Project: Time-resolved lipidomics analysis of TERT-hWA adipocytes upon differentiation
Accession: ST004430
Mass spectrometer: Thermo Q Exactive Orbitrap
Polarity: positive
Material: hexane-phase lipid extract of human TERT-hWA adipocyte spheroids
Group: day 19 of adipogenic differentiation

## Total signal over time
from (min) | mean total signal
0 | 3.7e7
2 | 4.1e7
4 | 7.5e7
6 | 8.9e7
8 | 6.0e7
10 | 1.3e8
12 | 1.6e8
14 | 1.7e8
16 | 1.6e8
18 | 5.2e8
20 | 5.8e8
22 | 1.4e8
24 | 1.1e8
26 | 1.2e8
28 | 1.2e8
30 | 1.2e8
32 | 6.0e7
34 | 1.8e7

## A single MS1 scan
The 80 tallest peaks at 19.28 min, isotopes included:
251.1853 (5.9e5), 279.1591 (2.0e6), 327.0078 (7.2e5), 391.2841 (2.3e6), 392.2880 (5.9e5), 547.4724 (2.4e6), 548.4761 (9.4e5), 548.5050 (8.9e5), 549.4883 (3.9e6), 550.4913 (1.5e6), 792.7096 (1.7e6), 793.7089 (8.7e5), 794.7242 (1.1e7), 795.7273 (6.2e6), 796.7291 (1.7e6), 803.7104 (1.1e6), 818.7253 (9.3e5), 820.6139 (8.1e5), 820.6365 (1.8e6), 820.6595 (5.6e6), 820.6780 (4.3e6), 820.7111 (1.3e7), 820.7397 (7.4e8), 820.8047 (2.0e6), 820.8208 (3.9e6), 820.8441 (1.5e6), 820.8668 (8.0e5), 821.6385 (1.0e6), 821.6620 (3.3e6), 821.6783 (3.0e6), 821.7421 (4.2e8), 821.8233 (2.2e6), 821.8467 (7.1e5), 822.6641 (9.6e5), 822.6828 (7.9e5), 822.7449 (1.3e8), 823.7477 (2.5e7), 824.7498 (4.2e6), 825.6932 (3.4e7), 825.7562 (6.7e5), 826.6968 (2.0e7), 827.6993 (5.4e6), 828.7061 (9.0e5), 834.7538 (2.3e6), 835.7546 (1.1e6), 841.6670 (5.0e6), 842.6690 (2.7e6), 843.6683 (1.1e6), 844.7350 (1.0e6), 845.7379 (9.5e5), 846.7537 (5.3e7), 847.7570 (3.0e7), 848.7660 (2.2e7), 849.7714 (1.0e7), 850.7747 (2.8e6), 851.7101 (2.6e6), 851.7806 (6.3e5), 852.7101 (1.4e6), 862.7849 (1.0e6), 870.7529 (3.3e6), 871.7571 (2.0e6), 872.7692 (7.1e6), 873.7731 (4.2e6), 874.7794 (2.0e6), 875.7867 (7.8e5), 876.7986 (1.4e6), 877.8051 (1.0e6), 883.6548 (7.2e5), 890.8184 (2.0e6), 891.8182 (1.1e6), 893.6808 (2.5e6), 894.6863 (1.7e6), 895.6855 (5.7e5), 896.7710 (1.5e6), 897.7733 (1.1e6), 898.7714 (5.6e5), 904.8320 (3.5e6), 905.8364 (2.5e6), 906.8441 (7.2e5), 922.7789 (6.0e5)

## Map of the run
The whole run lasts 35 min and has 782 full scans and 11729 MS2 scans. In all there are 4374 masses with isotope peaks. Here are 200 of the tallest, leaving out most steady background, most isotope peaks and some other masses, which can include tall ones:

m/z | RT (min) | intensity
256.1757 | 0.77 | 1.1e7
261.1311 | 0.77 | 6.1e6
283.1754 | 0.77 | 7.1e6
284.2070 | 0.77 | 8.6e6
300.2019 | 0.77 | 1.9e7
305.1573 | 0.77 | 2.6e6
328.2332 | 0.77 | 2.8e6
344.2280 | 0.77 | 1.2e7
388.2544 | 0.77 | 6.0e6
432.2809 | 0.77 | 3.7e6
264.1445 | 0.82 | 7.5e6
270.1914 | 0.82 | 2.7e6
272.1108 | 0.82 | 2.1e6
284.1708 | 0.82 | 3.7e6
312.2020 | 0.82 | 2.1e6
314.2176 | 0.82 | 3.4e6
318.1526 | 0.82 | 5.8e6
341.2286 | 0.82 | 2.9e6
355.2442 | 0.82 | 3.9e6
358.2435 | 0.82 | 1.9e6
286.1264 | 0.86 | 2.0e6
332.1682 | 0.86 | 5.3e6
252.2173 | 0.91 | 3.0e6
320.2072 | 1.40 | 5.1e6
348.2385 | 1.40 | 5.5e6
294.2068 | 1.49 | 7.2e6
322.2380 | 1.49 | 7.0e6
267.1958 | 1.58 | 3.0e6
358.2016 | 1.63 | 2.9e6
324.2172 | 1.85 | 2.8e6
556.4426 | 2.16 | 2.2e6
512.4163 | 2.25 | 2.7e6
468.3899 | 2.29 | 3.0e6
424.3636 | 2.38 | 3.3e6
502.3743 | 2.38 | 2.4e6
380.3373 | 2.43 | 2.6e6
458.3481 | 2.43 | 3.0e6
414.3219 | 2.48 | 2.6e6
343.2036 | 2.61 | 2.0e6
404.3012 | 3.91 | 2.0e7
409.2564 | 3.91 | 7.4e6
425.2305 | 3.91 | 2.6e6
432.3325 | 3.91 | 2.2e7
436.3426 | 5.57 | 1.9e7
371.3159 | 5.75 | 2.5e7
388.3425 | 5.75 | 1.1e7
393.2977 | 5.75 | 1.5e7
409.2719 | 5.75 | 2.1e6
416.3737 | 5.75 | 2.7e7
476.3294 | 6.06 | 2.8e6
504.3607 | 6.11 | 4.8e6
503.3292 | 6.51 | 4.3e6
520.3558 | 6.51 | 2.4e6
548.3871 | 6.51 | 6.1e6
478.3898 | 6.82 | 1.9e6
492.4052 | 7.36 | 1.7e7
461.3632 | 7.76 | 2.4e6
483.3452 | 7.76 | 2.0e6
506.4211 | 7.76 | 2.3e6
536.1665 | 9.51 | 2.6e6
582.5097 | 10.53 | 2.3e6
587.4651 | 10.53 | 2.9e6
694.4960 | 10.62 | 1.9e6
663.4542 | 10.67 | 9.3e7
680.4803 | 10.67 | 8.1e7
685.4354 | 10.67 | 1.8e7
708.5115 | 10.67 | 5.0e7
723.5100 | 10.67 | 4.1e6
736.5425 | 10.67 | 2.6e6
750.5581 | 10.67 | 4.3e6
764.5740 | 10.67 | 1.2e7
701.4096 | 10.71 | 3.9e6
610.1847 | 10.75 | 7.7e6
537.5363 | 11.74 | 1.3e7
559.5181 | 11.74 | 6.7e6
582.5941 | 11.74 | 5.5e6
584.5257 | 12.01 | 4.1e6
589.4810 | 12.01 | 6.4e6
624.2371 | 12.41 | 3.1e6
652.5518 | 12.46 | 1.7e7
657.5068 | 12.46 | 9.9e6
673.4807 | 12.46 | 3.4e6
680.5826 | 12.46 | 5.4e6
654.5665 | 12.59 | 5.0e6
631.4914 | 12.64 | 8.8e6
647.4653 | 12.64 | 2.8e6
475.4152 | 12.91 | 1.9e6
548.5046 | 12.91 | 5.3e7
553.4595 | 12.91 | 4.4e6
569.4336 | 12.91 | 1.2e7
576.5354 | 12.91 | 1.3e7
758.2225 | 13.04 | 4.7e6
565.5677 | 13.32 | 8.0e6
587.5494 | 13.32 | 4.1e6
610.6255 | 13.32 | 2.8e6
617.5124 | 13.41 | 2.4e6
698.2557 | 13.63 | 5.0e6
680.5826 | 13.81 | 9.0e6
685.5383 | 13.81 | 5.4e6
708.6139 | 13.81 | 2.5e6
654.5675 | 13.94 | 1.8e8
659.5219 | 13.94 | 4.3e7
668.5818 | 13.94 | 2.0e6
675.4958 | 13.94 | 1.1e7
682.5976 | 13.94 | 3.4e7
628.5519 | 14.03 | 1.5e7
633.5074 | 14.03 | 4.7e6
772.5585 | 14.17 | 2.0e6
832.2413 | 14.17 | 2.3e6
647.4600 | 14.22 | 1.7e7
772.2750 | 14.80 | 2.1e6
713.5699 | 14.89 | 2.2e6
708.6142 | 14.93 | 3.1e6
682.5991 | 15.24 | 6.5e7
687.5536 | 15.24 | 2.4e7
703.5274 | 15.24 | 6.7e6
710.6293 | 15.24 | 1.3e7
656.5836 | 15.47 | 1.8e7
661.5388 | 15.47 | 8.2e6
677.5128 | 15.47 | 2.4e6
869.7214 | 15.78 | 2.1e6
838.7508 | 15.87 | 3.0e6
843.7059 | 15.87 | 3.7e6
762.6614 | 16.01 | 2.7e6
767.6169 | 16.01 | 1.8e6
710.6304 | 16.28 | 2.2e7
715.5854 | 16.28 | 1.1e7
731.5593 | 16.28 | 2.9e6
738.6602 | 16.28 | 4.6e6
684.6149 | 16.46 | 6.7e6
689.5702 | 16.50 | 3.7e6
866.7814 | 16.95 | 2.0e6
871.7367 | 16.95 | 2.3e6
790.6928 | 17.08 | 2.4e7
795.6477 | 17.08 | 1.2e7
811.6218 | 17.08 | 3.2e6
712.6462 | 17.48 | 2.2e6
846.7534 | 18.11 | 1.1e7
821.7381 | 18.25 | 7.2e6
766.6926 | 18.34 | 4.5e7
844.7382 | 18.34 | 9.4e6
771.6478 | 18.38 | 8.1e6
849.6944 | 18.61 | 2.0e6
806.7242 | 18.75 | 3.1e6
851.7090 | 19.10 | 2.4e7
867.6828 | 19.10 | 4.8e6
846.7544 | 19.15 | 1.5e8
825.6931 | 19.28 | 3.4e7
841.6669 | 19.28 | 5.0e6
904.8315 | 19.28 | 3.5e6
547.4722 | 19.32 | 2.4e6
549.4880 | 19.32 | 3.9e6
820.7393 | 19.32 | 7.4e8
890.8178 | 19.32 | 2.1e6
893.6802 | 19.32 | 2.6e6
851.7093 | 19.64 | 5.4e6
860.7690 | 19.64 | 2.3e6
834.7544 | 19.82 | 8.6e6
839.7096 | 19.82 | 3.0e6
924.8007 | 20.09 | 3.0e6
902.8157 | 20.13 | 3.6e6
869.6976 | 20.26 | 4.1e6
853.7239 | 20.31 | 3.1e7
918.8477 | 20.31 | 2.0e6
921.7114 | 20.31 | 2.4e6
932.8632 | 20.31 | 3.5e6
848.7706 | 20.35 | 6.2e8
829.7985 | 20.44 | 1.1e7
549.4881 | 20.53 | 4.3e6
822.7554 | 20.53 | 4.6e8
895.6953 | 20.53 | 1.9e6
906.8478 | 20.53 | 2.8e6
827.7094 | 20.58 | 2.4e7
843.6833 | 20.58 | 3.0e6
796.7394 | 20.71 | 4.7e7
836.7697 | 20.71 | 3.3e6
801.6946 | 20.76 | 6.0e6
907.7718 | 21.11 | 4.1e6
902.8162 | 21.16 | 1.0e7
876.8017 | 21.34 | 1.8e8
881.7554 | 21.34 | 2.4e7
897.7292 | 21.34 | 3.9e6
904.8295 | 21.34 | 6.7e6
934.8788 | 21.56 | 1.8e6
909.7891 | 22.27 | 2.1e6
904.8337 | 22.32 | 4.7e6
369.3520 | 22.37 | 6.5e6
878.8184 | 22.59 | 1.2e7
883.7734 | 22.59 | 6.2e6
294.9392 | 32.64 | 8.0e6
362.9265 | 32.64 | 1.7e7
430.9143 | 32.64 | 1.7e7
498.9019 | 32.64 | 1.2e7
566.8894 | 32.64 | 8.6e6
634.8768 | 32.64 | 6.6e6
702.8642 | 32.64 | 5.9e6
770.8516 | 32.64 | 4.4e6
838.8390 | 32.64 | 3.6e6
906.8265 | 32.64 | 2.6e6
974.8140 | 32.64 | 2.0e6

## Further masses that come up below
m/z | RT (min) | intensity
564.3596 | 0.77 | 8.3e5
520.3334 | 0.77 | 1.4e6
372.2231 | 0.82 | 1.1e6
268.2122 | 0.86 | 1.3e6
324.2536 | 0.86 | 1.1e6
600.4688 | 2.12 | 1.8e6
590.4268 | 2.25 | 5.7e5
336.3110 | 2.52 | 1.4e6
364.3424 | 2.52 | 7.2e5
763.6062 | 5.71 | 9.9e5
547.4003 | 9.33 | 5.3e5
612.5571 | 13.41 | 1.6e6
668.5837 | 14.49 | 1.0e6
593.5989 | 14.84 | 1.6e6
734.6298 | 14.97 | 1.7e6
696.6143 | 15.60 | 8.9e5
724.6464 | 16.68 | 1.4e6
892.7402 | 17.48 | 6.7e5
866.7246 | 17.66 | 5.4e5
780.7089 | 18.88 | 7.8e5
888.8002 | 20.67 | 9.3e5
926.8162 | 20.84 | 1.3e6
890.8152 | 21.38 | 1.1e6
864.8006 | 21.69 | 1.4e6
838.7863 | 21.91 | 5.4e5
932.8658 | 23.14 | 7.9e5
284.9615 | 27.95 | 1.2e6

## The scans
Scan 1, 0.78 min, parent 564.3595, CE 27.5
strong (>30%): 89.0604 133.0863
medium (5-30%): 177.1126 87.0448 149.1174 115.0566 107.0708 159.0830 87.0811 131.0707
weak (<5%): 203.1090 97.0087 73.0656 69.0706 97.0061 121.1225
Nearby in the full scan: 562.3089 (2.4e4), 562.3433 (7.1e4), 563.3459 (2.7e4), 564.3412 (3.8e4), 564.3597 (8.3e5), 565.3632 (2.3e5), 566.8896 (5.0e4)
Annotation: Level 3: C24H50O13 | [M+NH4]+ | dodecaethylene glycol or isomer | OCCOCCOCCOCCOCCOCCOCCOCCOCCOCCOCCOCCO. Class: Organooxygen compounds.
Peak assignments: 177.1126 = C8H17O4+; 133.0863 = C6H13O3+; 131.0707 = C6H11O3+; 89.0604 = C4H9O2+; 87.0448 = C4H7O2+; 73.0656 = C4H9O+

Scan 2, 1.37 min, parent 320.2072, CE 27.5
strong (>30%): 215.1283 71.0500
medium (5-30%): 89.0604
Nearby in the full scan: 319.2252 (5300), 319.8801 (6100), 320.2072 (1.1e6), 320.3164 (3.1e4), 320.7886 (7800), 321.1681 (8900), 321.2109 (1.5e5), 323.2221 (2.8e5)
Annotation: [M+NH4]+ of C15H26O6, probably Tributyrin (C4:0), CCCC(=O)OCC(COC(=O)CCC)OC(=O)CCC.
Structure candidates for C15H26O6 [M+NH4]+, most likely first: Tributyrin (C4:0), CCCC(=O)OCC(COC(=O)CCC)OC(=O)CCC: 0.80; 2,3-bis(2-methylpropanoyloxy)propyl 2-methylpropanoate, CC(C)C(=O)OCC(COC(=O)C(C)C)OC(=O)C(C)C: 0.04; not listed: 0.16
Peak assignments: 215.1283 = C11H19O4+; 89.0604 = C4H9O2+; 71.0500 = C4H7O+

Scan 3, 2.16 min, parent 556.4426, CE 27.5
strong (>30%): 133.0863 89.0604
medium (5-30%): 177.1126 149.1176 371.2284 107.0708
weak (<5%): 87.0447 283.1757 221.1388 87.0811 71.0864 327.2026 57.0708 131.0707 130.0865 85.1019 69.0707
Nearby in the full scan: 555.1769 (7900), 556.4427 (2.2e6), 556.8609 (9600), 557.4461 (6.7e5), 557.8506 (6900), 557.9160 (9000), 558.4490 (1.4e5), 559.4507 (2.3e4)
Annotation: [M+NH4]+ of C28H58O9; probably Octaethylene glycol monododecyl ether, CCCCCCCCCCCCOCCOCCOCCOCCOCCOCCOCCOCCO or a near isomer. Class: Organooxygen compounds.
Peak assignments: 371.2284 = C16H35O9+; 177.1126 = C8H17O4+; 149.1176 = C7H17O3+; 133.0863 = C6H13O3+; 107.0708 = C4H11O3+; 89.0604 = C4H9O2+; 87.0447 = C4H7O2+

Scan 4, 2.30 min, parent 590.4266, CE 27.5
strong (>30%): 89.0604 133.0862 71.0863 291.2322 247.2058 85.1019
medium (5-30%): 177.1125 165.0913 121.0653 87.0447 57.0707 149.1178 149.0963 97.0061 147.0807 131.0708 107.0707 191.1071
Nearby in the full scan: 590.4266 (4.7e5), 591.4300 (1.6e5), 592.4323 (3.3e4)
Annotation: Tentatively CCCCCCCCCc1ccc(OCCOCCOCCOCCOCCOCCOCCOCCO)cc1 or a related isomer (C31H56O9, [M+NH4]+). Class: Phenol ethers.
Structure candidates for C31H56O9 [M+NH4]+, most likely first: CCCCCCCCCc1ccc(OCCOCCOCCOCCOCCOCCOCCOCCO)cc1: 0.42; CCCCCCC(C)(C)c1ccc(OCCOCCOCCOCCOCCOCCOCCOCCO)cc1: 0.07; CCC(C)CCC(CC)c1ccc(OCCOCCOCCOCCOCCOCCOCCOCCO)cc1: 0.03; not listed: 0.48
Peak assignments: 291.2322 = C19H31O2+; 247.2058 = C17H27O+; 191.1071 = C12H15O2+; 165.0913 = C10H13O2+; 149.1178 = C7H17O3+; 149.0963 = C10H13O+; 147.0807 = C10H11O+; 131.0708 = C6H11O3+; 121.0653 = C8H9O+; 107.0707 = C4H11O3+; 87.0447 = C4H7O2+; 85.1019 = C6H13+; 71.0863 = C5H11+; 57.0707 = C4H9+

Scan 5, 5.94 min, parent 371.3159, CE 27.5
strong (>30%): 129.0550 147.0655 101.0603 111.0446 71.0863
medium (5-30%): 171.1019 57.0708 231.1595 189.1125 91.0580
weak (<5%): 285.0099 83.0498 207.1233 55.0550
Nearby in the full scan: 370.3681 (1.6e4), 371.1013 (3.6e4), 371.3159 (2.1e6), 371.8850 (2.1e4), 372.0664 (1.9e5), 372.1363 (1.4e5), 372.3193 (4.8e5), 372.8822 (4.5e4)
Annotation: Tentative: Di(2-ethylhexyl) adipate (C22H42O4, [M+H]+), CCCCC(CC)COC(=O)CCCCC(=O)OCC(CC)CCCC, or a close isomer. Class: Lipids and lipid-like molecules > Fatty Acyls.
Peak assignments: 147.0655 = C6H11O4+; 129.0550 = C6H9O3+; 111.0446 = C6H7O2+; 101.0603 = C5H9O2+; 71.0863 = C5H11+; 57.0708 = C4H9+; 55.0550 = C4H7+

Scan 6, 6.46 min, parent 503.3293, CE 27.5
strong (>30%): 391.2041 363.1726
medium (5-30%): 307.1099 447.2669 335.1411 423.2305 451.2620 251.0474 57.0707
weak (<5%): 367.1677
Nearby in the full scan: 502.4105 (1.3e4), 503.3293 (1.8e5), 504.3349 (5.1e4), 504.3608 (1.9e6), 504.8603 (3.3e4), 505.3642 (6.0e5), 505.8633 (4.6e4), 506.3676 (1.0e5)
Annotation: Tentatively bis(2,4-ditert-butylphenyl) ethyl phosphate, CCOP(=O)(Oc1ccc(C(C)(C)C)cc1C(C)(C)C)Oc1ccc(C(C)(C)C)cc1C(C)(C)C (C30H47O4P, [M+H]+). Class: Organic phosphoric acids and derivatives.
Structure candidates for C30H47O4P [M+H]+, most likely first: bis(2,4-ditert-butylphenyl) ethyl phosphate, CCOP(=O)(Oc1ccc(C(C)(C)C)cc1C(C)(C)C)Oc1ccc(C(C)(C)C)cc1C(C)(C)C: 0.66; not listed: 0.34
Peak assignments: 447.2669 = C26H40O4P+ loss of C4H8; 391.2041 = C22H32O4P+; 363.1726 = C20H28O4P+; 335.1411 = C18H24O4P+; 307.1099 = C16H20O4P+; 251.0474 = C12H12O4P+; 57.0707 = C4H9+

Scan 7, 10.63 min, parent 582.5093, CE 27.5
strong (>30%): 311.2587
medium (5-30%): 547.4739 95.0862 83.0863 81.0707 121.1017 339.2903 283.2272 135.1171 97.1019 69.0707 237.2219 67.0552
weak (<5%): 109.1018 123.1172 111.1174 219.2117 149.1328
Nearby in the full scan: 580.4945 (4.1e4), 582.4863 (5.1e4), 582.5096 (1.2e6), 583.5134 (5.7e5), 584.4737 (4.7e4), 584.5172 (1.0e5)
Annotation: [M+NH4]+ of DG 16:1_16:1, C35H64O5 (rule-based lipid annotation). Chain lengths come from the fragments; sn-positions and double-bond positions are open.
Peak assignments: 547.4739 = C35H63O4+ loss of H2O + NH3; 339.2903 = C21H39O3+; 311.2587 = C19H35O3+; 283.2272 = C17H31O3+; 237.2219 = C16H29O+; 135.1171 = C10H15+; 123.1172 = C9H15+; 121.1017 = C9H13+; 111.1174 = C8H15+; 109.1018 = C8H13+; 97.1019 = C7H13+; 95.0862 = C7H11+; 83.0863 = C6H11+; 81.0707 = C6H9+; 69.0707 = C5H9+; 67.0552 = C5H7+

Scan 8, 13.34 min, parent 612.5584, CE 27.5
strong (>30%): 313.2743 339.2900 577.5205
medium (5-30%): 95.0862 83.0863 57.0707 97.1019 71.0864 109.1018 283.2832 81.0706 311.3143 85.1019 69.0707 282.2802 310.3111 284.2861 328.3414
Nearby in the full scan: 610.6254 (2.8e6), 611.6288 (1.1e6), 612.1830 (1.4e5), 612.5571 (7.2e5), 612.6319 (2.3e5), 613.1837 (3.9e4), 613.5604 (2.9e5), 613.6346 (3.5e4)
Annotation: The fragments point to diacylglycerol: DG 16:0_18:1, C37H70O5, [M+NH4]+.
Peak assignments: 577.5205 = C37H69O4+ loss of H2O + NH3; 339.2900 = C21H39O3+; 313.2743 = C19H37O3+; 310.3111 = C20H40NO+; 282.2802 = C18H36NO+; 109.1018 = C8H13+; 97.1019 = C7H13+; 95.0862 = C7H11+; 85.1019 = C6H13+; 83.0863 = C6H11+; 81.0706 = C6H9+; 71.0864 = C5H11+; 69.0707 = C5H9+; 57.0707 = C4H9+

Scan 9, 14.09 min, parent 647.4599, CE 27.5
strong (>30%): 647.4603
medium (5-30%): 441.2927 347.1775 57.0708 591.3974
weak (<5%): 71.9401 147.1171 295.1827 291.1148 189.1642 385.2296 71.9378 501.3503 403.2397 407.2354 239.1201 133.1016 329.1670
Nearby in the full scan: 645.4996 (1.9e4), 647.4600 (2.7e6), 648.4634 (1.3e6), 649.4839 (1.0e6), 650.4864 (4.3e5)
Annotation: Tentatively Irgafos 168, CC(C)(C)c1ccc(OP(Oc2ccc(C(C)(C)C)cc2C(C)(C)C)Oc2ccc(C(C)(C)C)cc2C(C)(C)C)c(C(C)(C)C)c1 (C42H63O3P, [M+H]+). Class: Benzene and substituted derivatives.
Structure candidates for C42H63O3P [M+H]+, most likely first: Irgafos 168, CC(C)(C)c1ccc(OP(Oc2ccc(C(C)(C)C)cc2C(C)(C)C)Oc2ccc(C(C)(C)C)cc2C(C)(C)C)c(C(C)(C)C)c1: 0.61; tris(3,5-ditert-butylphenyl) phosphite, CC(C)(C)c1cc(OP(Oc2cc(C(C)(C)C)cc(C(C)(C)C)c2)Oc2cc(C(C)(C)C)cc(C(C)(C)C)c2)cc(C(C)(C)C)c1: 0.07; not listed: 0.32
Peak assignments: 647.4603 = C42H64O3P+ precursor; 591.3974 = C38H56O3P+ loss of C4H8; 501.3503 = C31H50O3P+; 347.1775 = C20H28O3P+; 291.1148 = C16H20O3P+; 189.1642 = C14H21+; 147.1171 = C11H15+; 133.1016 = C10H13+; 57.0708 = C4H9+

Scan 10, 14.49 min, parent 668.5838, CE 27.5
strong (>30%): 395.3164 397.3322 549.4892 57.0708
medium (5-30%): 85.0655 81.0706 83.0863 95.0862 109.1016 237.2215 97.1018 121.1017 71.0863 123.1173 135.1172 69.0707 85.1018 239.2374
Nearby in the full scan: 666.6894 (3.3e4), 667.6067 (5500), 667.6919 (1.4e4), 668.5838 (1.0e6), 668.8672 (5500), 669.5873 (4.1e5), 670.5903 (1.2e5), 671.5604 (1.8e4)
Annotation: Level 3: TG 37:1 | C40H74O6 | [M+NH4]+. Sum composition; the individual chains are not resolved.
Peak assignments: 549.4892 = C35H65O4+; 397.3322 = C24H45O4+; 395.3164 = C24H43O4+; 239.2374 = C16H31O+; 237.2215 = C16H29O+; 135.1172 = C10H15+; 123.1173 = C9H15+; 121.1017 = C9H13+; 109.1016 = C8H13+; 97.1018 = C7H13+; 95.0862 = C7H11+; 85.1018 = C6H13+; 85.0655 = C5H9O+; 83.0863 = C6H11+; 81.0706 = C6H9+; 71.0863 = C5H11+; 69.0707 = C5H9+; 57.0708 = C4H9+

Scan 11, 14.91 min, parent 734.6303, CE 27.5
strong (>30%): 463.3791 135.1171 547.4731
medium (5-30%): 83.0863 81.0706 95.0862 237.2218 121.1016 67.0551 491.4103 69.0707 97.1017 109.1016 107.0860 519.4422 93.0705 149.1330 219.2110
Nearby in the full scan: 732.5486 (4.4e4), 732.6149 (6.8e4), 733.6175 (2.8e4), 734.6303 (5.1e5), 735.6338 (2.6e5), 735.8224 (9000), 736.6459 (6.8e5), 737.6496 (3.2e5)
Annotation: Lipid: TG 42:3 (C45H80O6, [M+NH4]+).
Peak assignments: 547.4731 = C35H63O4+; 519.4422 = C33H59O4+; 491.4103 = C31H55O4+; 463.3791 = C29H51O4+; 237.2218 = C16H29O+; 219.2110 = C16H27+; 149.1330 = C11H17+; 135.1171 = C10H15+; 121.1016 = C9H13+; 109.1016 = C8H13+; 107.0860 = C8H11+; 97.1017 = C7H13+; 95.0862 = C7H11+; 93.0705 = C7H9+; 83.0863 = C6H11+; 81.0706 = C6H9+; 69.0707 = C5H9+; 67.0551 = C5H7+

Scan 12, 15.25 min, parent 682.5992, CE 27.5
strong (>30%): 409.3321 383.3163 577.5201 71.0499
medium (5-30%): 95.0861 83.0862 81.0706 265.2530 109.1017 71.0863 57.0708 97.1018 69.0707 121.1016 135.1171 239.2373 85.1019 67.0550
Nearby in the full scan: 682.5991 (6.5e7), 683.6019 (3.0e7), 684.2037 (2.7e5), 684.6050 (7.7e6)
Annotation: [M+NH4]+ of TG 38:1, C41H76O6 (rule-based lipid annotation).
Peak assignments: 577.5201 = C37H69O4+; 409.3321 = C25H45O4+; 383.3163 = C23H43O4+; 265.2530 = C18H33O+; 239.2373 = C16H31O+; 135.1171 = C10H15+; 121.1016 = C9H13+; 109.1017 = C8H13+; 97.1018 = C7H13+; 95.0861 = C7H11+; 85.1019 = C6H13+; 83.0862 = C6H11+; 81.0706 = C6H9+; 71.0863 = C5H11+; 71.0499 = C4H7O+; 69.0707 = C5H9+; 67.0550 = C5H7+; 57.0708 = C4H9+

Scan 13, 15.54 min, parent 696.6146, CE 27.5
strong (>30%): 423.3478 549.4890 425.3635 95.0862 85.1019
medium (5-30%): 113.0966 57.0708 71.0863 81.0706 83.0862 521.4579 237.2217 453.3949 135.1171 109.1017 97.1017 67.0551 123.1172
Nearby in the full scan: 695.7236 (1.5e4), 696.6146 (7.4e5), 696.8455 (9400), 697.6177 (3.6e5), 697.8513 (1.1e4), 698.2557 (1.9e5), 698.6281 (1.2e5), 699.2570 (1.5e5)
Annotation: Level 3: TG 39:1 | C42H78O6 | [M+NH4]+.
Peak assignments: 549.4890 = C35H65O4+; 521.4579 = C33H61O4+; 453.3949 = C28H53O4+; 425.3635 = C26H49O4+; 423.3478 = C26H47O4+; 237.2217 = C16H29O+; 135.1171 = C10H15+; 123.1172 = C9H15+; 113.0966 = C7H13O+; 109.1017 = C8H13+; 97.1017 = C7H13+; 95.0862 = C7H11+; 85.1019 = C6H13+; 83.0862 = C6H11+; 81.0706 = C6H9+; 71.0863 = C5H11+; 67.0551 = C5H7+; 57.0708 = C4H9+

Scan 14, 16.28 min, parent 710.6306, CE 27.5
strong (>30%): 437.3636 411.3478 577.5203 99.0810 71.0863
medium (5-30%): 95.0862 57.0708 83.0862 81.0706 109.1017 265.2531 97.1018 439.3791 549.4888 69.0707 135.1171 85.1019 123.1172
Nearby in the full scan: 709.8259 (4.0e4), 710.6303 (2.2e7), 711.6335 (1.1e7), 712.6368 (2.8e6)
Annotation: Level 3: TG 40:1 | C43H80O6 | [M+NH4]+.
Peak assignments: 577.5203 = C37H69O4+; 549.4888 = C35H65O4+; 439.3791 = C27H51O4+; 437.3636 = C27H49O4+; 411.3478 = C25H47O4+; 265.2531 = C18H33O+; 135.1171 = C10H15+; 123.1172 = C9H15+; 109.1017 = C8H13+; 99.0810 = C6H11O+; 97.1018 = C7H13+; 95.0862 = C7H11+; 85.1019 = C6H13+; 83.0862 = C6H11+; 81.0706 = C6H9+; 71.0863 = C5H11+; 69.0707 = C5H9+; 57.0708 = C4H9+

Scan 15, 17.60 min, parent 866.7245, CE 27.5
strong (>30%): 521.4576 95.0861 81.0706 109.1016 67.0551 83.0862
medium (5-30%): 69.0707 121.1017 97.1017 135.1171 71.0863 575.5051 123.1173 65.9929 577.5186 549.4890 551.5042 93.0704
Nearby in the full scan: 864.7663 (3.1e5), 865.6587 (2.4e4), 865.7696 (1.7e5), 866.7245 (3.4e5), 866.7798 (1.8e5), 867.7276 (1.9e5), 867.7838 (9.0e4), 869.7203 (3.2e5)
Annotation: [M+NH4]+ of TG 52:7, C55H92O6 (rule-based lipid annotation).
Peak assignments: 575.5051 = C37H67O4+; 551.5042 = C35H67O4+; 549.4890 = C35H65O4+; 521.4576 = C33H61O4+; 135.1171 = C10H15+; 123.1173 = C9H15+; 121.1017 = C9H13+; 109.1016 = C8H13+; 97.1017 = C7H13+; 95.0861 = C7H11+; 93.0704 = C7H9+; 83.0862 = C6H11+; 81.0706 = C6H9+; 71.0863 = C5H11+; 69.0707 = C5H9+; 67.0551 = C5H7+

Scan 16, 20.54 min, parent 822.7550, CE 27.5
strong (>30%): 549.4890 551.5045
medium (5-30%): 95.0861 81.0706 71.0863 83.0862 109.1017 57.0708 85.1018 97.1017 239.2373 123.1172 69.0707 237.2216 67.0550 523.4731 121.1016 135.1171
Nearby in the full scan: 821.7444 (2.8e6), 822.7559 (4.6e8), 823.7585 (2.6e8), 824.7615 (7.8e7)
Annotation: Lipid: TG 48:1 (C51H96O6, [M+NH4]+).
Peak assignments: 551.5045 = C35H67O4+; 549.4890 = C35H65O4+; 523.4731 = C33H63O4+; 239.2373 = C16H31O+; 237.2216 = C16H29O+; 135.1171 = C10H15+; 123.1172 = C9H15+; 121.1016 = C9H13+; 109.1017 = C8H13+; 97.1017 = C7H13+; 95.0861 = C7H11+; 85.1018 = C6H13+; 83.0862 = C6H11+; 81.0706 = C6H9+; 71.0863 = C5H11+; 69.0707 = C5H9+; 67.0550 = C5H7+; 57.0708 = C4H9+

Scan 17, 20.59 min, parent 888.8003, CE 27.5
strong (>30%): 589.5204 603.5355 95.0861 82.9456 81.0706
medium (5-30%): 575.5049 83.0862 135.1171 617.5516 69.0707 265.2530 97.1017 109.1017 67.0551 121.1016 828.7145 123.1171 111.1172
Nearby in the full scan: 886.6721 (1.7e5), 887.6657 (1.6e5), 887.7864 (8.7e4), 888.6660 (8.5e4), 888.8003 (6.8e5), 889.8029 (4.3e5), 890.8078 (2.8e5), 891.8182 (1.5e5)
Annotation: triacylglycerol; TG 53:3; C56H102O6; [M+NH4]+.
Peak assignments: 617.5516 = C40H73O4+; 603.5355 = C39H71O4+; 589.5204 = C38H69O4+; 575.5049 = C37H67O4+; 265.2530 = C18H33O+; 135.1171 = C10H15+; 123.1171 = C9H15+; 121.1016 = C9H13+; 111.1172 = C8H15+; 109.1017 = C8H13+; 97.1017 = C7H13+; 95.0861 = C7H11+; 83.0862 = C6H11+; 81.0706 = C6H9+; 69.0707 = C5H9+; 67.0551 = C5H7+

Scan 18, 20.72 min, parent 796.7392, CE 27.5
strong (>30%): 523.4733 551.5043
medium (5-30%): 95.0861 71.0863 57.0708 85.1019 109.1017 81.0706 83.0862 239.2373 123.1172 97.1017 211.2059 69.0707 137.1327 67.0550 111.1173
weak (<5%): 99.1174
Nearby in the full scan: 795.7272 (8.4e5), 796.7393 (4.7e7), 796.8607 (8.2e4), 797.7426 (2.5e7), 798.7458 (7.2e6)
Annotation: [M+NH4]+ of TG 46:0, C49H94O6 (rule-based lipid annotation).
Peak assignments: 551.5043 = C35H67O4+; 523.4733 = C33H63O4+; 239.2373 = C16H31O+; 211.2059 = C14H27O+; 137.1327 = C10H17+; 123.1172 = C9H15+; 111.1173 = C8H15+; 109.1017 = C8H13+; 97.1017 = C7H13+; 95.0861 = C7H11+; 85.1019 = C6H13+; 83.0862 = C6H11+; 81.0706 = C6H9+; 71.0863 = C5H11+; 69.0707 = C5H9+; 67.0550 = C5H7+; 57.0708 = C4H9+

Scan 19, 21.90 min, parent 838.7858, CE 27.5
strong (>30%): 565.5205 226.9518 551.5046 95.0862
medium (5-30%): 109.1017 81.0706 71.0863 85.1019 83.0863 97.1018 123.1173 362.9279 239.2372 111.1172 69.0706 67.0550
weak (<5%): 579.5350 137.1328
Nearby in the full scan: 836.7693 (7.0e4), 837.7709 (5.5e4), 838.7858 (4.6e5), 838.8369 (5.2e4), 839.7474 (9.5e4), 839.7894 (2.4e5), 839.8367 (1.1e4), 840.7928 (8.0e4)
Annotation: triacylglycerol; TG 49:0; C52H100O6; [M+NH4]+.
Peak assignments: 579.5350 = C37H71O4+; 565.5205 = C36H69O4+; 551.5046 = C35H67O4+; 239.2372 = C16H31O+; 137.1328 = C10H17+; 123.1173 = C9H15+; 111.1172 = C8H15+; 109.1017 = C8H13+; 97.1018 = C7H13+; 95.0862 = C7H11+; 85.1019 = C6H13+; 83.0863 = C6H11+; 81.0706 = C6H9+; 71.0863 = C5H11+; 69.0706 = C5H9+; 67.0550 = C5H7+

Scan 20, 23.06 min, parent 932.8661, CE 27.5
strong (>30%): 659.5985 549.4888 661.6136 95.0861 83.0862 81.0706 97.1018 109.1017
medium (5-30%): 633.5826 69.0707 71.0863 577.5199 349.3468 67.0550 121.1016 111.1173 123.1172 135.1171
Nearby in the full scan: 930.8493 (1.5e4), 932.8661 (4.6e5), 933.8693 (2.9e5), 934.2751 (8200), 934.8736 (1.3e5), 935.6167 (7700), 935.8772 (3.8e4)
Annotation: Level 3: TG 56:2 | C59H110O6 | [M+NH4]+.
Peak assignments: 661.6136 = C43H81O4+; 659.5985 = C43H79O4+; 633.5826 = C41H77O4+; 577.5199 = C37H69O4+; 549.4888 = C35H65O4+; 349.3468 = C24H45O+; 135.1171 = C10H15+; 123.1172 = C9H15+; 121.1016 = C9H13+; 111.1173 = C8H15+; 109.1017 = C8H13+; 97.1018 = C7H13+; 95.0861 = C7H11+; 83.0862 = C6H11+; 81.0706 = C6H9+; 71.0863 = C5H11+; 69.0707 = C5H9+; 67.0550 = C5H7+

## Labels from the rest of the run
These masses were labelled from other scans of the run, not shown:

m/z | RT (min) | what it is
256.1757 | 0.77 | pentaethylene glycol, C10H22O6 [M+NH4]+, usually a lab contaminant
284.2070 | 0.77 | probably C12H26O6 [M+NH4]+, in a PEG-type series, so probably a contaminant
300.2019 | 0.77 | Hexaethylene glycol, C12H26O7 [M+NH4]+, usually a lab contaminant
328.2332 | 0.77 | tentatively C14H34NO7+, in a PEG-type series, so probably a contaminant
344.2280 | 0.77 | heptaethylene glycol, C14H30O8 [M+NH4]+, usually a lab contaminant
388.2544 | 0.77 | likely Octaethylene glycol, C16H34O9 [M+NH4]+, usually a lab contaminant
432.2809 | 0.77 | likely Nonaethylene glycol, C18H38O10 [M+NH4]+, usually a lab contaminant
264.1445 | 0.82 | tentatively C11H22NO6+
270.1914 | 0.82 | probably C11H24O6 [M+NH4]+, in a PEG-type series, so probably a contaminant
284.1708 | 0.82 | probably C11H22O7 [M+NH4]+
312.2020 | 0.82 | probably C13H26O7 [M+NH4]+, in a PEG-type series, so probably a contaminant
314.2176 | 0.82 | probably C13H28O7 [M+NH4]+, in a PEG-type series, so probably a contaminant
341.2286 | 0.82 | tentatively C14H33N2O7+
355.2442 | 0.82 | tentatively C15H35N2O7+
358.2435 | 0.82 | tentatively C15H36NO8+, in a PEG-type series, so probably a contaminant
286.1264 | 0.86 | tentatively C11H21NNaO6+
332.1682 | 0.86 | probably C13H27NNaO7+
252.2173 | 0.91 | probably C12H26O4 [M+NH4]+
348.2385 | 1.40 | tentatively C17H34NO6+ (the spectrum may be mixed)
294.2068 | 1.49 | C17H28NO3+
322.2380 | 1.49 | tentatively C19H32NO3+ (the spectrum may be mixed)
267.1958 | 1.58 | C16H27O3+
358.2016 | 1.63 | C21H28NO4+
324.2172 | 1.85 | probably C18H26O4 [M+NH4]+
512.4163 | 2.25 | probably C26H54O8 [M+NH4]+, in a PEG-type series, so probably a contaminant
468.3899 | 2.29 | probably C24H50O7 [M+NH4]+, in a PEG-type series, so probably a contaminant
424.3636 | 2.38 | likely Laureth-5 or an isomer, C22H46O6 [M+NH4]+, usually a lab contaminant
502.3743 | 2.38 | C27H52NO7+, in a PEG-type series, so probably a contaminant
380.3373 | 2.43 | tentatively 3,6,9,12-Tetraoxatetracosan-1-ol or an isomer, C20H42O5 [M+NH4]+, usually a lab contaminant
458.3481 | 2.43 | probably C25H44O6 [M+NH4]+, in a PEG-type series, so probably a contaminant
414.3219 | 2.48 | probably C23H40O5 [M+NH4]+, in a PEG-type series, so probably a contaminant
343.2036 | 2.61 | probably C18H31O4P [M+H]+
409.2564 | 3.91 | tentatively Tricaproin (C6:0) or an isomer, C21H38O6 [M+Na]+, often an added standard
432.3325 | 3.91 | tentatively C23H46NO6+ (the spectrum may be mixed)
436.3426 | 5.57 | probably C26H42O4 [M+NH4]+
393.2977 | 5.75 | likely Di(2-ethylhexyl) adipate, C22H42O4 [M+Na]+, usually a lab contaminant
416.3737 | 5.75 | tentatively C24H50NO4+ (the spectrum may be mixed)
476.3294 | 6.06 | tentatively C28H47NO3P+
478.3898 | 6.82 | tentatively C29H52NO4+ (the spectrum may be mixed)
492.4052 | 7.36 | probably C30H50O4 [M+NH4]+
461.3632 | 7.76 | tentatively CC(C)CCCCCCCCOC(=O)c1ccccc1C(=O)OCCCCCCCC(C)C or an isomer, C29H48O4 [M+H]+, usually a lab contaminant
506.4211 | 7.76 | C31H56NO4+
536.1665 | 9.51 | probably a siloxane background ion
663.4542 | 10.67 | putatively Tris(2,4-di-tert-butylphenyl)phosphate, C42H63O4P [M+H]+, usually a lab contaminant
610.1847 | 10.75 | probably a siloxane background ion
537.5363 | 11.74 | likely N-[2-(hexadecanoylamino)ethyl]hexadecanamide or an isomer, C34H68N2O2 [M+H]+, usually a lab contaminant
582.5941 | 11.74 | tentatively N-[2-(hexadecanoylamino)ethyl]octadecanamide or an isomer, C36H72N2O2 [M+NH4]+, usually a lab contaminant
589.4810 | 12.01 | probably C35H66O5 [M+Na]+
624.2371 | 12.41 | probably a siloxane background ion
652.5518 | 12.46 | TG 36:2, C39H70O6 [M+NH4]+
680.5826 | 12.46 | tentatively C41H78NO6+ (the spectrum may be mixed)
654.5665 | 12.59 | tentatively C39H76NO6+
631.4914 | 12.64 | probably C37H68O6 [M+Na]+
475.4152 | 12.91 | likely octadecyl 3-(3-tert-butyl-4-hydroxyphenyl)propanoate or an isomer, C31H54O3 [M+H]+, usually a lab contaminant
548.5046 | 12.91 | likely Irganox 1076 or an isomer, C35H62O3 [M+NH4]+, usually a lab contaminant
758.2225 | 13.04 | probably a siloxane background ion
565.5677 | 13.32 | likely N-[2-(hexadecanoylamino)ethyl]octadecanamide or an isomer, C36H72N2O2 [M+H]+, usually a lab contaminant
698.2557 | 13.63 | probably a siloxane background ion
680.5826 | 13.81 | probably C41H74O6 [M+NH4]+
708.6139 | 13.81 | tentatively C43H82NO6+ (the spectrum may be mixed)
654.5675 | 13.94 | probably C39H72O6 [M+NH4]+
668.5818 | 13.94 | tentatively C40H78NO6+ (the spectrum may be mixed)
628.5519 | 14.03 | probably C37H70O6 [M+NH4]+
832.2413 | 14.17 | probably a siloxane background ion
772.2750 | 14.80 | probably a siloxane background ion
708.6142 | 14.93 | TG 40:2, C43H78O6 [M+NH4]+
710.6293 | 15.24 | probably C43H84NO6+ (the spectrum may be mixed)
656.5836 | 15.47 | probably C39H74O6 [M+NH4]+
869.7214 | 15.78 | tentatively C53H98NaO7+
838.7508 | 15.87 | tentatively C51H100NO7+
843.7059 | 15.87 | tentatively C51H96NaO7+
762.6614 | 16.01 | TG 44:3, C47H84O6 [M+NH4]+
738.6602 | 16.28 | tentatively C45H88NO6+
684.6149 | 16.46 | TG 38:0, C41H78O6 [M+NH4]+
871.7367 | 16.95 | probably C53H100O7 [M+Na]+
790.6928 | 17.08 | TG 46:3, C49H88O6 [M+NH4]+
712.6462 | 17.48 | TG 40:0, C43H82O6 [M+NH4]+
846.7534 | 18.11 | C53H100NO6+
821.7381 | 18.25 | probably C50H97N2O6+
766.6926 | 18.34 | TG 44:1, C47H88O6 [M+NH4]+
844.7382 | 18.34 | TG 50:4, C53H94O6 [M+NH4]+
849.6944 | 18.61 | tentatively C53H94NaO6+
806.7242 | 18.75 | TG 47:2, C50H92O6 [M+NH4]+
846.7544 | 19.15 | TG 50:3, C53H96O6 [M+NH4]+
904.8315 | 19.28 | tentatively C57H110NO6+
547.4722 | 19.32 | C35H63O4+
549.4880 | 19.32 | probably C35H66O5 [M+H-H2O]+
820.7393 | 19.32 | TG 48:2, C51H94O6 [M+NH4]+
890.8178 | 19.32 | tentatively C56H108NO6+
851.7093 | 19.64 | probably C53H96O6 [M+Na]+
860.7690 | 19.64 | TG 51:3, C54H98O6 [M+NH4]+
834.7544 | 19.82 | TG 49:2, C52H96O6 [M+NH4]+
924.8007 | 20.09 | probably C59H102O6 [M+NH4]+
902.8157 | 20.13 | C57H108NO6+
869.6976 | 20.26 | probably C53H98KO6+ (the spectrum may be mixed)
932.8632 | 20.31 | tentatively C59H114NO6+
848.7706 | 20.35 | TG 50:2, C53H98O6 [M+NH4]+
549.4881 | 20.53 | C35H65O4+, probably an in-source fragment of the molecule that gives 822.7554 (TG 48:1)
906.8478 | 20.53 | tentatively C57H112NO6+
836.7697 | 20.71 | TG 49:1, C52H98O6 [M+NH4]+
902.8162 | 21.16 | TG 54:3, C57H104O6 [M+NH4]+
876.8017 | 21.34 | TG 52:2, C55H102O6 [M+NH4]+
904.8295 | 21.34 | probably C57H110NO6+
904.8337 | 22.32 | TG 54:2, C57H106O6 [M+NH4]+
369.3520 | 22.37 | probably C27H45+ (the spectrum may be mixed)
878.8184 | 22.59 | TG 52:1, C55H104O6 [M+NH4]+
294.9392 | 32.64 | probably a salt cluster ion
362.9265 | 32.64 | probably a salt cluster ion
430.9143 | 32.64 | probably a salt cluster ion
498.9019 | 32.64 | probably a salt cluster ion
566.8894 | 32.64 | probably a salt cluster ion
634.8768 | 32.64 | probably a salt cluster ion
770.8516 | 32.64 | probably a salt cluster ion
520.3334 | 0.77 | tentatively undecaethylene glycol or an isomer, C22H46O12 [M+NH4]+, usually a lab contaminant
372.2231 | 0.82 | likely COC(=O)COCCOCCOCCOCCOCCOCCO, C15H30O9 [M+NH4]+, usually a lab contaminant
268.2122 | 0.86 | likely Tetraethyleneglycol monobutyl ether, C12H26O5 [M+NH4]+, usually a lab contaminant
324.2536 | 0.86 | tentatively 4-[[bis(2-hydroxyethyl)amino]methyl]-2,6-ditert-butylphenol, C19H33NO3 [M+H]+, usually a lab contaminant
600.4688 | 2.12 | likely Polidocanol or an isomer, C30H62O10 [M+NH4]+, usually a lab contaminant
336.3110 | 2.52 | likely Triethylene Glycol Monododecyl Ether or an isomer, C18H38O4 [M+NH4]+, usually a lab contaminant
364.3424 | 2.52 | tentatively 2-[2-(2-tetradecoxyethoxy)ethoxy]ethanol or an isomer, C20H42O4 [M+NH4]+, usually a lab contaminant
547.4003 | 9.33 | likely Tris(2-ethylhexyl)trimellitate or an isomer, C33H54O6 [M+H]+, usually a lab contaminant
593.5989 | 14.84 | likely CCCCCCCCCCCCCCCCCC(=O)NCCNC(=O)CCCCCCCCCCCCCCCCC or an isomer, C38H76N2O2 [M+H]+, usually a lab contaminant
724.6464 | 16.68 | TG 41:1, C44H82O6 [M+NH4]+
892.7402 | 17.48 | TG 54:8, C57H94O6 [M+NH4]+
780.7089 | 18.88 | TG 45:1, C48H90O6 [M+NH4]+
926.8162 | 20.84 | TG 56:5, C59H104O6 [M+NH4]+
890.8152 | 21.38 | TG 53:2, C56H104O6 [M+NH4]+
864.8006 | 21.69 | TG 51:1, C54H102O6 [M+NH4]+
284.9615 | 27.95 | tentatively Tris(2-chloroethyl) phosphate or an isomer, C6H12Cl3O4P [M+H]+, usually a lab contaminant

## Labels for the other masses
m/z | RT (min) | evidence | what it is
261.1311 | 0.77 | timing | probably [M+Na]+ of the molecule that gives 256.1757 (pentaethylene glycol), usually a lab contaminant
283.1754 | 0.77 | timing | probably [M+H]+ of the molecule that gives 300.2019 (Hexaethylene glycol), usually a lab contaminant
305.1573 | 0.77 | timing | probably [M+Na]+ of the molecule that gives 300.2019 (Hexaethylene glycol), usually a lab contaminant
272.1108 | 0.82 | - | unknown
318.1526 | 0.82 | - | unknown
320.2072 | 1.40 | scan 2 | likely Tributyrin (C4:0), C15H26O6 [M+NH4]+
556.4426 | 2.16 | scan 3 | likely Octaethylene glycol monododecyl ether or an isomer, C28H58O9 [M+NH4]+, usually a lab contaminant
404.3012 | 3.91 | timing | probably [M+NH4]+ of the molecule that gives 409.2564 (tentatively Tricaproin (C6:0) or an isomer), often an added standard
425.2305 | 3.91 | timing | probably [M+K]+ of the molecule that gives 409.2564 (tentatively Tricaproin (C6:0) or an isomer), often an added standard
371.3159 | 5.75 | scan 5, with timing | probably [M+H]+ of the molecule that gives 393.2977 (likely Di(2-ethylhexyl) adipate), usually a lab contaminant
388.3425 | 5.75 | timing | probably [M+NH4]+ of the molecule that gives 393.2977 (likely Di(2-ethylhexyl) adipate), usually a lab contaminant
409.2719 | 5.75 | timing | probably [M+K]+ of the molecule that gives 393.2977 (likely Di(2-ethylhexyl) adipate), usually a lab contaminant
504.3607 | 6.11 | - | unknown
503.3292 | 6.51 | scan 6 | tentatively bis(2,4-ditert-butylphenyl) ethyl phosphate, C30H47O4P [M+H]+, usually a lab contaminant
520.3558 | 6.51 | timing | probably [M+NH4]+ of the molecule that gives 503.3292 (tentatively bis(2,4-ditert-butylphenyl) ethyl phosphate), usually a lab contaminant
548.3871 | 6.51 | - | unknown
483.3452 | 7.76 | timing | probably [M+Na]+ of the molecule that gives 461.3632 (C29H48O4), usually a lab contaminant
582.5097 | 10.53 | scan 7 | DG 16:1_16:1, C35H64O5 [M+NH4]+
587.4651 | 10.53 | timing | probably [M+Na]+ of the molecule that gives 582.5097 (DG 16:1_16:1)
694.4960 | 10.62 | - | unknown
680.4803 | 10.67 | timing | probably [M+NH4]+ of the molecule that gives 663.4542 (putatively Tris(2,4-di-tert-butylphenyl)phosphate), usually a lab contaminant
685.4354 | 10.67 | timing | probably [M+Na]+ of the molecule that gives 663.4542 (putatively Tris(2,4-di-tert-butylphenyl)phosphate), usually a lab contaminant
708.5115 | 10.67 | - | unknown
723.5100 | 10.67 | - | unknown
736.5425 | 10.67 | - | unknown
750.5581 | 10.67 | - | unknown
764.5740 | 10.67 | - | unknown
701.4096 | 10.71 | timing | probably [M+K]+ of the molecule that gives 663.4542 (putatively Tris(2,4-di-tert-butylphenyl)phosphate), usually a lab contaminant
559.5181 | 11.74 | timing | probably [M+Na]+ of the molecule that gives 537.5363 (likely N-[2-(hexadecanoylamino)ethyl]hexadecanamide or an isomer), usually a lab contaminant
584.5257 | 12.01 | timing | probably [M+NH4]+ of the molecule that gives 589.4810 (C35H66O5)
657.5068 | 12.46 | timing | probably [M+Na]+ of the molecule that gives 652.5518 (TG 36:2)
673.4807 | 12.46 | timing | probably [M+K]+ of the molecule that gives 652.5518 (TG 36:2)
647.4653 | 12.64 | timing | probably [M+K]+ of the molecule that gives 631.4914 (C37H68O6)
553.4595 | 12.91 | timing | probably [M+Na]+ of the molecule that gives 548.5046 (likely Irganox 1076 or an isomer), usually a lab contaminant
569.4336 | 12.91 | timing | probably [M+K]+ of the molecule that gives 548.5046 (likely Irganox 1076 or an isomer), usually a lab contaminant
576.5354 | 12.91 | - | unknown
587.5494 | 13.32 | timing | probably [M+Na]+ of the molecule that gives 565.5677 (likely N-[2-(hexadecanoylamino)ethyl]octadecanamide or an isomer), usually a lab contaminant
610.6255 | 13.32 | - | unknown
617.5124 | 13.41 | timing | probably [M+Na]+ of the molecule that gives 612.5571 (DG 16:0_18:1)
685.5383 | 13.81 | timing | probably [M+Na]+ of the molecule that gives 680.5826 (C41H74O6)
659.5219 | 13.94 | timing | probably [M+Na]+ of the molecule that gives 654.5675 (C39H72O6)
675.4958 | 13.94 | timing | probably [M+K]+ of the molecule that gives 654.5675 (C39H72O6)
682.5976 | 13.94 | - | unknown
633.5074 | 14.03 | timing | probably [M+Na]+ of the molecule that gives 628.5519 (C37H70O6)
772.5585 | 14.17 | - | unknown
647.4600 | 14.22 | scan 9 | tentatively Irgafos 168, C42H63O3P [M+H]+, usually a lab contaminant
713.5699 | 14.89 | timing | probably [M+Na]+ of the molecule that gives 708.6142 (TG 40:2)
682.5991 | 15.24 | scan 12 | TG 38:1, C41H76O6 [M+NH4]+
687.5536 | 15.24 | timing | probably [M+Na]+ of the molecule that gives 682.5991 (TG 38:1)
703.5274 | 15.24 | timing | probably [M+K]+ of the molecule that gives 682.5991 (TG 38:1)
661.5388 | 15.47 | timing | probably [M+Na]+ of the molecule that gives 656.5836 (C39H74O6)
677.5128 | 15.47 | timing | probably [M+K]+ of the molecule that gives 656.5836 (C39H74O6)
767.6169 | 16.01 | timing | probably [M+Na]+ of the molecule that gives 762.6614 (TG 44:3)
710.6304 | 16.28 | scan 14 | TG 40:1, C43H80O6 [M+NH4]+
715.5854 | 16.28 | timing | probably [M+Na]+ of the molecule that gives 710.6304 (TG 40:1)
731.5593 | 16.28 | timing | probably [M+K]+ of the molecule that gives 710.6304 (TG 40:1)
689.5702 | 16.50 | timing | probably [M+Na]+ of the molecule that gives 684.6149 (TG 38:0)
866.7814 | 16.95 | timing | probably [M+NH4]+ of the molecule that gives 871.7367 (C53H100O7)
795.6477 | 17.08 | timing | probably [M+Na]+ of the molecule that gives 790.6928 (TG 46:3)
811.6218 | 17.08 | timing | probably [M+K]+ of the molecule that gives 790.6928 (TG 46:3)
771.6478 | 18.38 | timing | probably [M+Na]+ of the molecule that gives 766.6926 (TG 44:1)
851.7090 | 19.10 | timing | probably [M+Na]+ of the molecule that gives 846.7544 (TG 50:3)
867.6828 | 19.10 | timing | probably [M+K]+ of the molecule that gives 846.7544 (TG 50:3)
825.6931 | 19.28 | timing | probably [M+Na]+ of the molecule that gives 820.7393 (TG 48:2)
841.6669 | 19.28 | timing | probably [M+K]+ of the molecule that gives 820.7393 (TG 48:2)
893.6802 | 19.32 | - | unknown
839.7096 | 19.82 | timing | probably [M+Na]+ of the molecule that gives 834.7544 (TG 49:2)
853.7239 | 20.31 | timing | probably [M+Na]+ of the molecule that gives 848.7706 (TG 50:2)
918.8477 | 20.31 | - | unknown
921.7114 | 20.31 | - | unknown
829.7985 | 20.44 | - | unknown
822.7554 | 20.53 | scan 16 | TG 48:1, C51H96O6 [M+NH4]+
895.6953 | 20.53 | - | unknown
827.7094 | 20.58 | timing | probably [M+Na]+ of the molecule that gives 822.7554 (TG 48:1)
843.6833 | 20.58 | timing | probably [M+K]+ of the molecule that gives 822.7554 (TG 48:1)
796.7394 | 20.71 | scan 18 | TG 46:0, C49H94O6 [M+NH4]+
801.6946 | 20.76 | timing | probably [M+Na]+ of the molecule that gives 796.7394 (TG 46:0)
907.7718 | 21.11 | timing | probably [M+Na]+ of the molecule that gives 902.8162 (TG 54:3)
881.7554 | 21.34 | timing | probably [M+Na]+ of the molecule that gives 876.8017 (TG 52:2)
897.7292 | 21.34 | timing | probably [M+K]+ of the molecule that gives 876.8017 (TG 52:2)
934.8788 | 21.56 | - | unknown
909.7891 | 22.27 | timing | probably [M+Na]+ of the molecule that gives 904.8337 (TG 54:2)
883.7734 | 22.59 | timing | probably [M+Na]+ of the molecule that gives 878.8184 (TG 52:1)
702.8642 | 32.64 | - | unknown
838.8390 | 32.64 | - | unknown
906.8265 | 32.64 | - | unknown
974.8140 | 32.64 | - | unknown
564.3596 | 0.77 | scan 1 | tentatively dodecaethylene glycol or an isomer, C24H50O13 [M+NH4]+, usually a lab contaminant
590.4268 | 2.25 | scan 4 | tentatively CCCCCCCCCc1ccc(OCCOCCOCCOCCOCCOCCOCCOCCO)cc1 or an isomer, C31H56O9 [M+NH4]+, usually a lab contaminant
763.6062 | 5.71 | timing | probably [2M+Na]+ of the molecule that gives 393.2977 (likely Di(2-ethylhexyl) adipate), usually a lab contaminant
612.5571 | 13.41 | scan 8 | DG 16:0_18:1, C37H70O5 [M+NH4]+
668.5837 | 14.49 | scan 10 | TG 37:1, C40H74O6 [M+NH4]+
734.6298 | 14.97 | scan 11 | TG 42:3, C45H80O6 [M+NH4]+
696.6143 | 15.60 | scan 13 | TG 39:1, C42H78O6 [M+NH4]+
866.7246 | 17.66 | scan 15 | TG 52:7, C55H92O6 [M+NH4]+
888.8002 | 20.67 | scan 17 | TG 53:3, C56H102O6 [M+NH4]+
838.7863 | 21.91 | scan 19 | TG 49:0, C52H100O6 [M+NH4]+
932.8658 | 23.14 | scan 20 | TG 56:2, C59H110O6 [M+NH4]+

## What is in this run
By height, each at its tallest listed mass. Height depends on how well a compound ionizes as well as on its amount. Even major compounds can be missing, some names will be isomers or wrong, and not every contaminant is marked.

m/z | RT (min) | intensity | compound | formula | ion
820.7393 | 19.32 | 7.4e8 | TG 48:2 | C51H94O6 | [M+NH4]+
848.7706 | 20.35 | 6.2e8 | TG 50:2 | C53H98O6 | [M+NH4]+
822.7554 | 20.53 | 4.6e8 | TG 48:1 | C51H96O6 | [M+NH4]+
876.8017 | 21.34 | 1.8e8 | TG 52:2 | C55H102O6 | [M+NH4]+
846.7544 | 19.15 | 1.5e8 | TG 50:3 | C53H96O6 | [M+NH4]+
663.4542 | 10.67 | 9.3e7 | putatively Tris(2,4-di-tert-butylphenyl)phosphate, usually a lab contaminant | C42H63O4P | [M+H]+
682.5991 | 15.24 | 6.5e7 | TG 38:1 | C41H76O6 | [M+NH4]+
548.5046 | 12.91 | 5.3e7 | likely Irganox 1076 or an isomer, usually a lab contaminant | C35H62O3 | [M+NH4]+
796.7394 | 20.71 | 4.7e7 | TG 46:0 | C49H94O6 | [M+NH4]+
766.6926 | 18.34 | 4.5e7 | TG 44:1 | C47H88O6 | [M+NH4]+
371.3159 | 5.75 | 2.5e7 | likely Di(2-ethylhexyl) adipate, usually a lab contaminant | C22H42O4 | probably [M+H]+
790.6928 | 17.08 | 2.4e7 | TG 46:3 | C49H88O6 | [M+NH4]+
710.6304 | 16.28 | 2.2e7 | TG 40:1 | C43H80O6 | [M+NH4]+
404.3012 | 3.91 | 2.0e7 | tentatively Tricaproin (C6:0) or an isomer, often an added standard | C21H38O6 | probably [M+NH4]+
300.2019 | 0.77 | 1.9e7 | Hexaethylene glycol, usually a lab contaminant | C12H26O7 | [M+NH4]+
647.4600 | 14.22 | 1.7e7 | tentatively Irgafos 168, usually a lab contaminant | C42H63O3P | [M+H]+
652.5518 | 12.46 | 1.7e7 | TG 36:2 | C39H70O6 | [M+NH4]+
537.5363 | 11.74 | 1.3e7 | likely N-[2-(hexadecanoylamino)ethyl]hexadecanamide or an isomer, usually a lab contaminant | C34H68N2O2 | [M+H]+
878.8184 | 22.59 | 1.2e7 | TG 52:1 | C55H104O6 | [M+NH4]+
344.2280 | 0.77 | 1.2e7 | heptaethylene glycol, usually a lab contaminant | C14H30O8 | [M+NH4]+
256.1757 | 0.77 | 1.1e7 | pentaethylene glycol, usually a lab contaminant | C10H22O6 | [M+NH4]+
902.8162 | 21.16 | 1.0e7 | TG 54:3 | C57H104O6 | [M+NH4]+
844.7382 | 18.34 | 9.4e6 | TG 50:4 | C53H94O6 | [M+NH4]+
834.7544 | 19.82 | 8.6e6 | TG 49:2 | C52H96O6 | [M+NH4]+
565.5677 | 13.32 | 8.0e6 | likely N-[2-(hexadecanoylamino)ethyl]octadecanamide or an isomer, usually a lab contaminant | C36H72N2O2 | [M+H]+
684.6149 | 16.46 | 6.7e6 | TG 38:0 | C41H78O6 | [M+NH4]+
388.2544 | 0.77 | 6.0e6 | likely Octaethylene glycol, usually a lab contaminant | C16H34O9 | [M+NH4]+
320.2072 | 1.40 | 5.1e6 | likely Tributyrin (C4:0) | C15H26O6 | [M+NH4]+
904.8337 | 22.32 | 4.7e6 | TG 54:2 | C57H106O6 | [M+NH4]+
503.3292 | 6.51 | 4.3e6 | tentatively bis(2,4-ditert-butylphenyl) ethyl phosphate, usually a lab contaminant | C30H47O4P | [M+H]+
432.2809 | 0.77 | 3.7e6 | likely Nonaethylene glycol, usually a lab contaminant | C18H38O10 | [M+NH4]+
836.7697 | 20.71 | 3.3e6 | TG 49:1 | C52H98O6 | [M+NH4]+
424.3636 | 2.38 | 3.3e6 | likely Laureth-5 or an isomer, usually a lab contaminant | C22H46O6 | [M+NH4]+
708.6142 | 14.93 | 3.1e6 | TG 40:2 | C43H78O6 | [M+NH4]+
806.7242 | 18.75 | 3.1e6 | TG 47:2 | C50H92O6 | [M+NH4]+
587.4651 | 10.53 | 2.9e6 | DG 16:1_16:1 | C35H64O5 | probably [M+Na]+
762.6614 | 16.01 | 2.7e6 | TG 44:3 | C47H84O6 | [M+NH4]+
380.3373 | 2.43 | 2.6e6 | tentatively 3,6,9,12-Tetraoxatetracosan-1-ol or an isomer, usually a lab contaminant | C20H42O5 | [M+NH4]+
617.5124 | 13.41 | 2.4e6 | DG 16:0_18:1 | C37H70O5 | probably [M+Na]+
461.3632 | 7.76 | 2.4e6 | tentatively CC(C)CCCCCCCCOC(=O)c1ccccc1C(=O)OCCCCCCCC(C)C or an isomer, usually a lab contaminant | C29H48O4 | [M+H]+
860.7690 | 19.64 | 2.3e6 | TG 51:3 | C54H98O6 | [M+NH4]+
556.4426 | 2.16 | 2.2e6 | likely Octaethylene glycol monododecyl ether or an isomer, usually a lab contaminant | C28H58O9 | [M+NH4]+
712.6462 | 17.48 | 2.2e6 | TG 40:0 | C43H82O6 | [M+NH4]+
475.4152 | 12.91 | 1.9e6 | likely octadecyl 3-(3-tert-butyl-4-hydroxyphenyl)propanoate or an isomer, usually a lab contaminant | C31H54O3 | [M+H]+
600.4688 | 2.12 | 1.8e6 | likely Polidocanol or an isomer, usually a lab contaminant | C30H62O10 | [M+NH4]+
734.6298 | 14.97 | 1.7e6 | TG 42:3 | C45H80O6 | [M+NH4]+
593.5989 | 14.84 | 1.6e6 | likely CCCCCCCCCCCCCCCCCC(=O)NCCNC(=O)CCCCCCCCCCCCCCCCC or an isomer, usually a lab contaminant | C38H76N2O2 | [M+H]+
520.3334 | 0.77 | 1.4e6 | tentatively undecaethylene glycol or an isomer, usually a lab contaminant | C22H46O12 | [M+NH4]+
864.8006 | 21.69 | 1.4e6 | TG 51:1 | C54H102O6 | [M+NH4]+
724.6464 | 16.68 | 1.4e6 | TG 41:1 | C44H82O6 | [M+NH4]+
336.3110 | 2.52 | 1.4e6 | likely Triethylene Glycol Monododecyl Ether or an isomer, usually a lab contaminant | C18H38O4 | [M+NH4]+
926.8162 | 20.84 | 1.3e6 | TG 56:5 | C59H104O6 | [M+NH4]+
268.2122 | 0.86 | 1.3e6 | likely Tetraethyleneglycol monobutyl ether, usually a lab contaminant | C12H26O5 | [M+NH4]+
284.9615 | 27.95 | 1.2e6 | tentatively Tris(2-chloroethyl) phosphate or an isomer, usually a lab contaminant | C6H12Cl3O4P | [M+H]+
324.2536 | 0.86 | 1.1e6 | tentatively 4-[[bis(2-hydroxyethyl)amino]methyl]-2,6-ditert-butylphenol, usually a lab contaminant | C19H33NO3 | [M+H]+
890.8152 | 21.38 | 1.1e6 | TG 53:2 | C56H104O6 | [M+NH4]+
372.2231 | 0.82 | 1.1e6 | likely COC(=O)COCCOCCOCCOCCOCCOCCO, usually a lab contaminant | C15H30O9 | [M+NH4]+
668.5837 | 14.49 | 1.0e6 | TG 37:1 | C40H74O6 | [M+NH4]+
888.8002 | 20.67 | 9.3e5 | TG 53:3 | C56H102O6 | [M+NH4]+
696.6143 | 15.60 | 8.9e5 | TG 39:1 | C42H78O6 | [M+NH4]+
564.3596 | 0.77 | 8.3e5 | tentatively dodecaethylene glycol or an isomer, usually a lab contaminant | C24H50O13 | [M+NH4]+
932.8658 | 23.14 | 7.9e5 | TG 56:2 | C59H110O6 | [M+NH4]+
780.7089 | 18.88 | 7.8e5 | TG 45:1 | C48H90O6 | [M+NH4]+
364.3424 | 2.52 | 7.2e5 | tentatively 2-[2-(2-tetradecoxyethoxy)ethoxy]ethanol or an isomer, usually a lab contaminant | C20H42O4 | [M+NH4]+
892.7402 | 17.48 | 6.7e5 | TG 54:8 | C57H94O6 | [M+NH4]+
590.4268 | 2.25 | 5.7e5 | tentatively CCCCCCCCCc1ccc(OCCOCCOCCOCCOCCOCCOCCOCCO)cc1 or an isomer, usually a lab contaminant | C31H56O9 | [M+NH4]+
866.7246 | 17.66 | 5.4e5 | TG 52:7 | C55H92O6 | [M+NH4]+
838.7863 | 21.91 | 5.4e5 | TG 49:0 | C52H100O6 | [M+NH4]+
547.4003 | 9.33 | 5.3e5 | likely Tris(2-ethylhexyl)trimellitate or an isomer, usually a lab contaminant | C33H54O6 | [M+H]+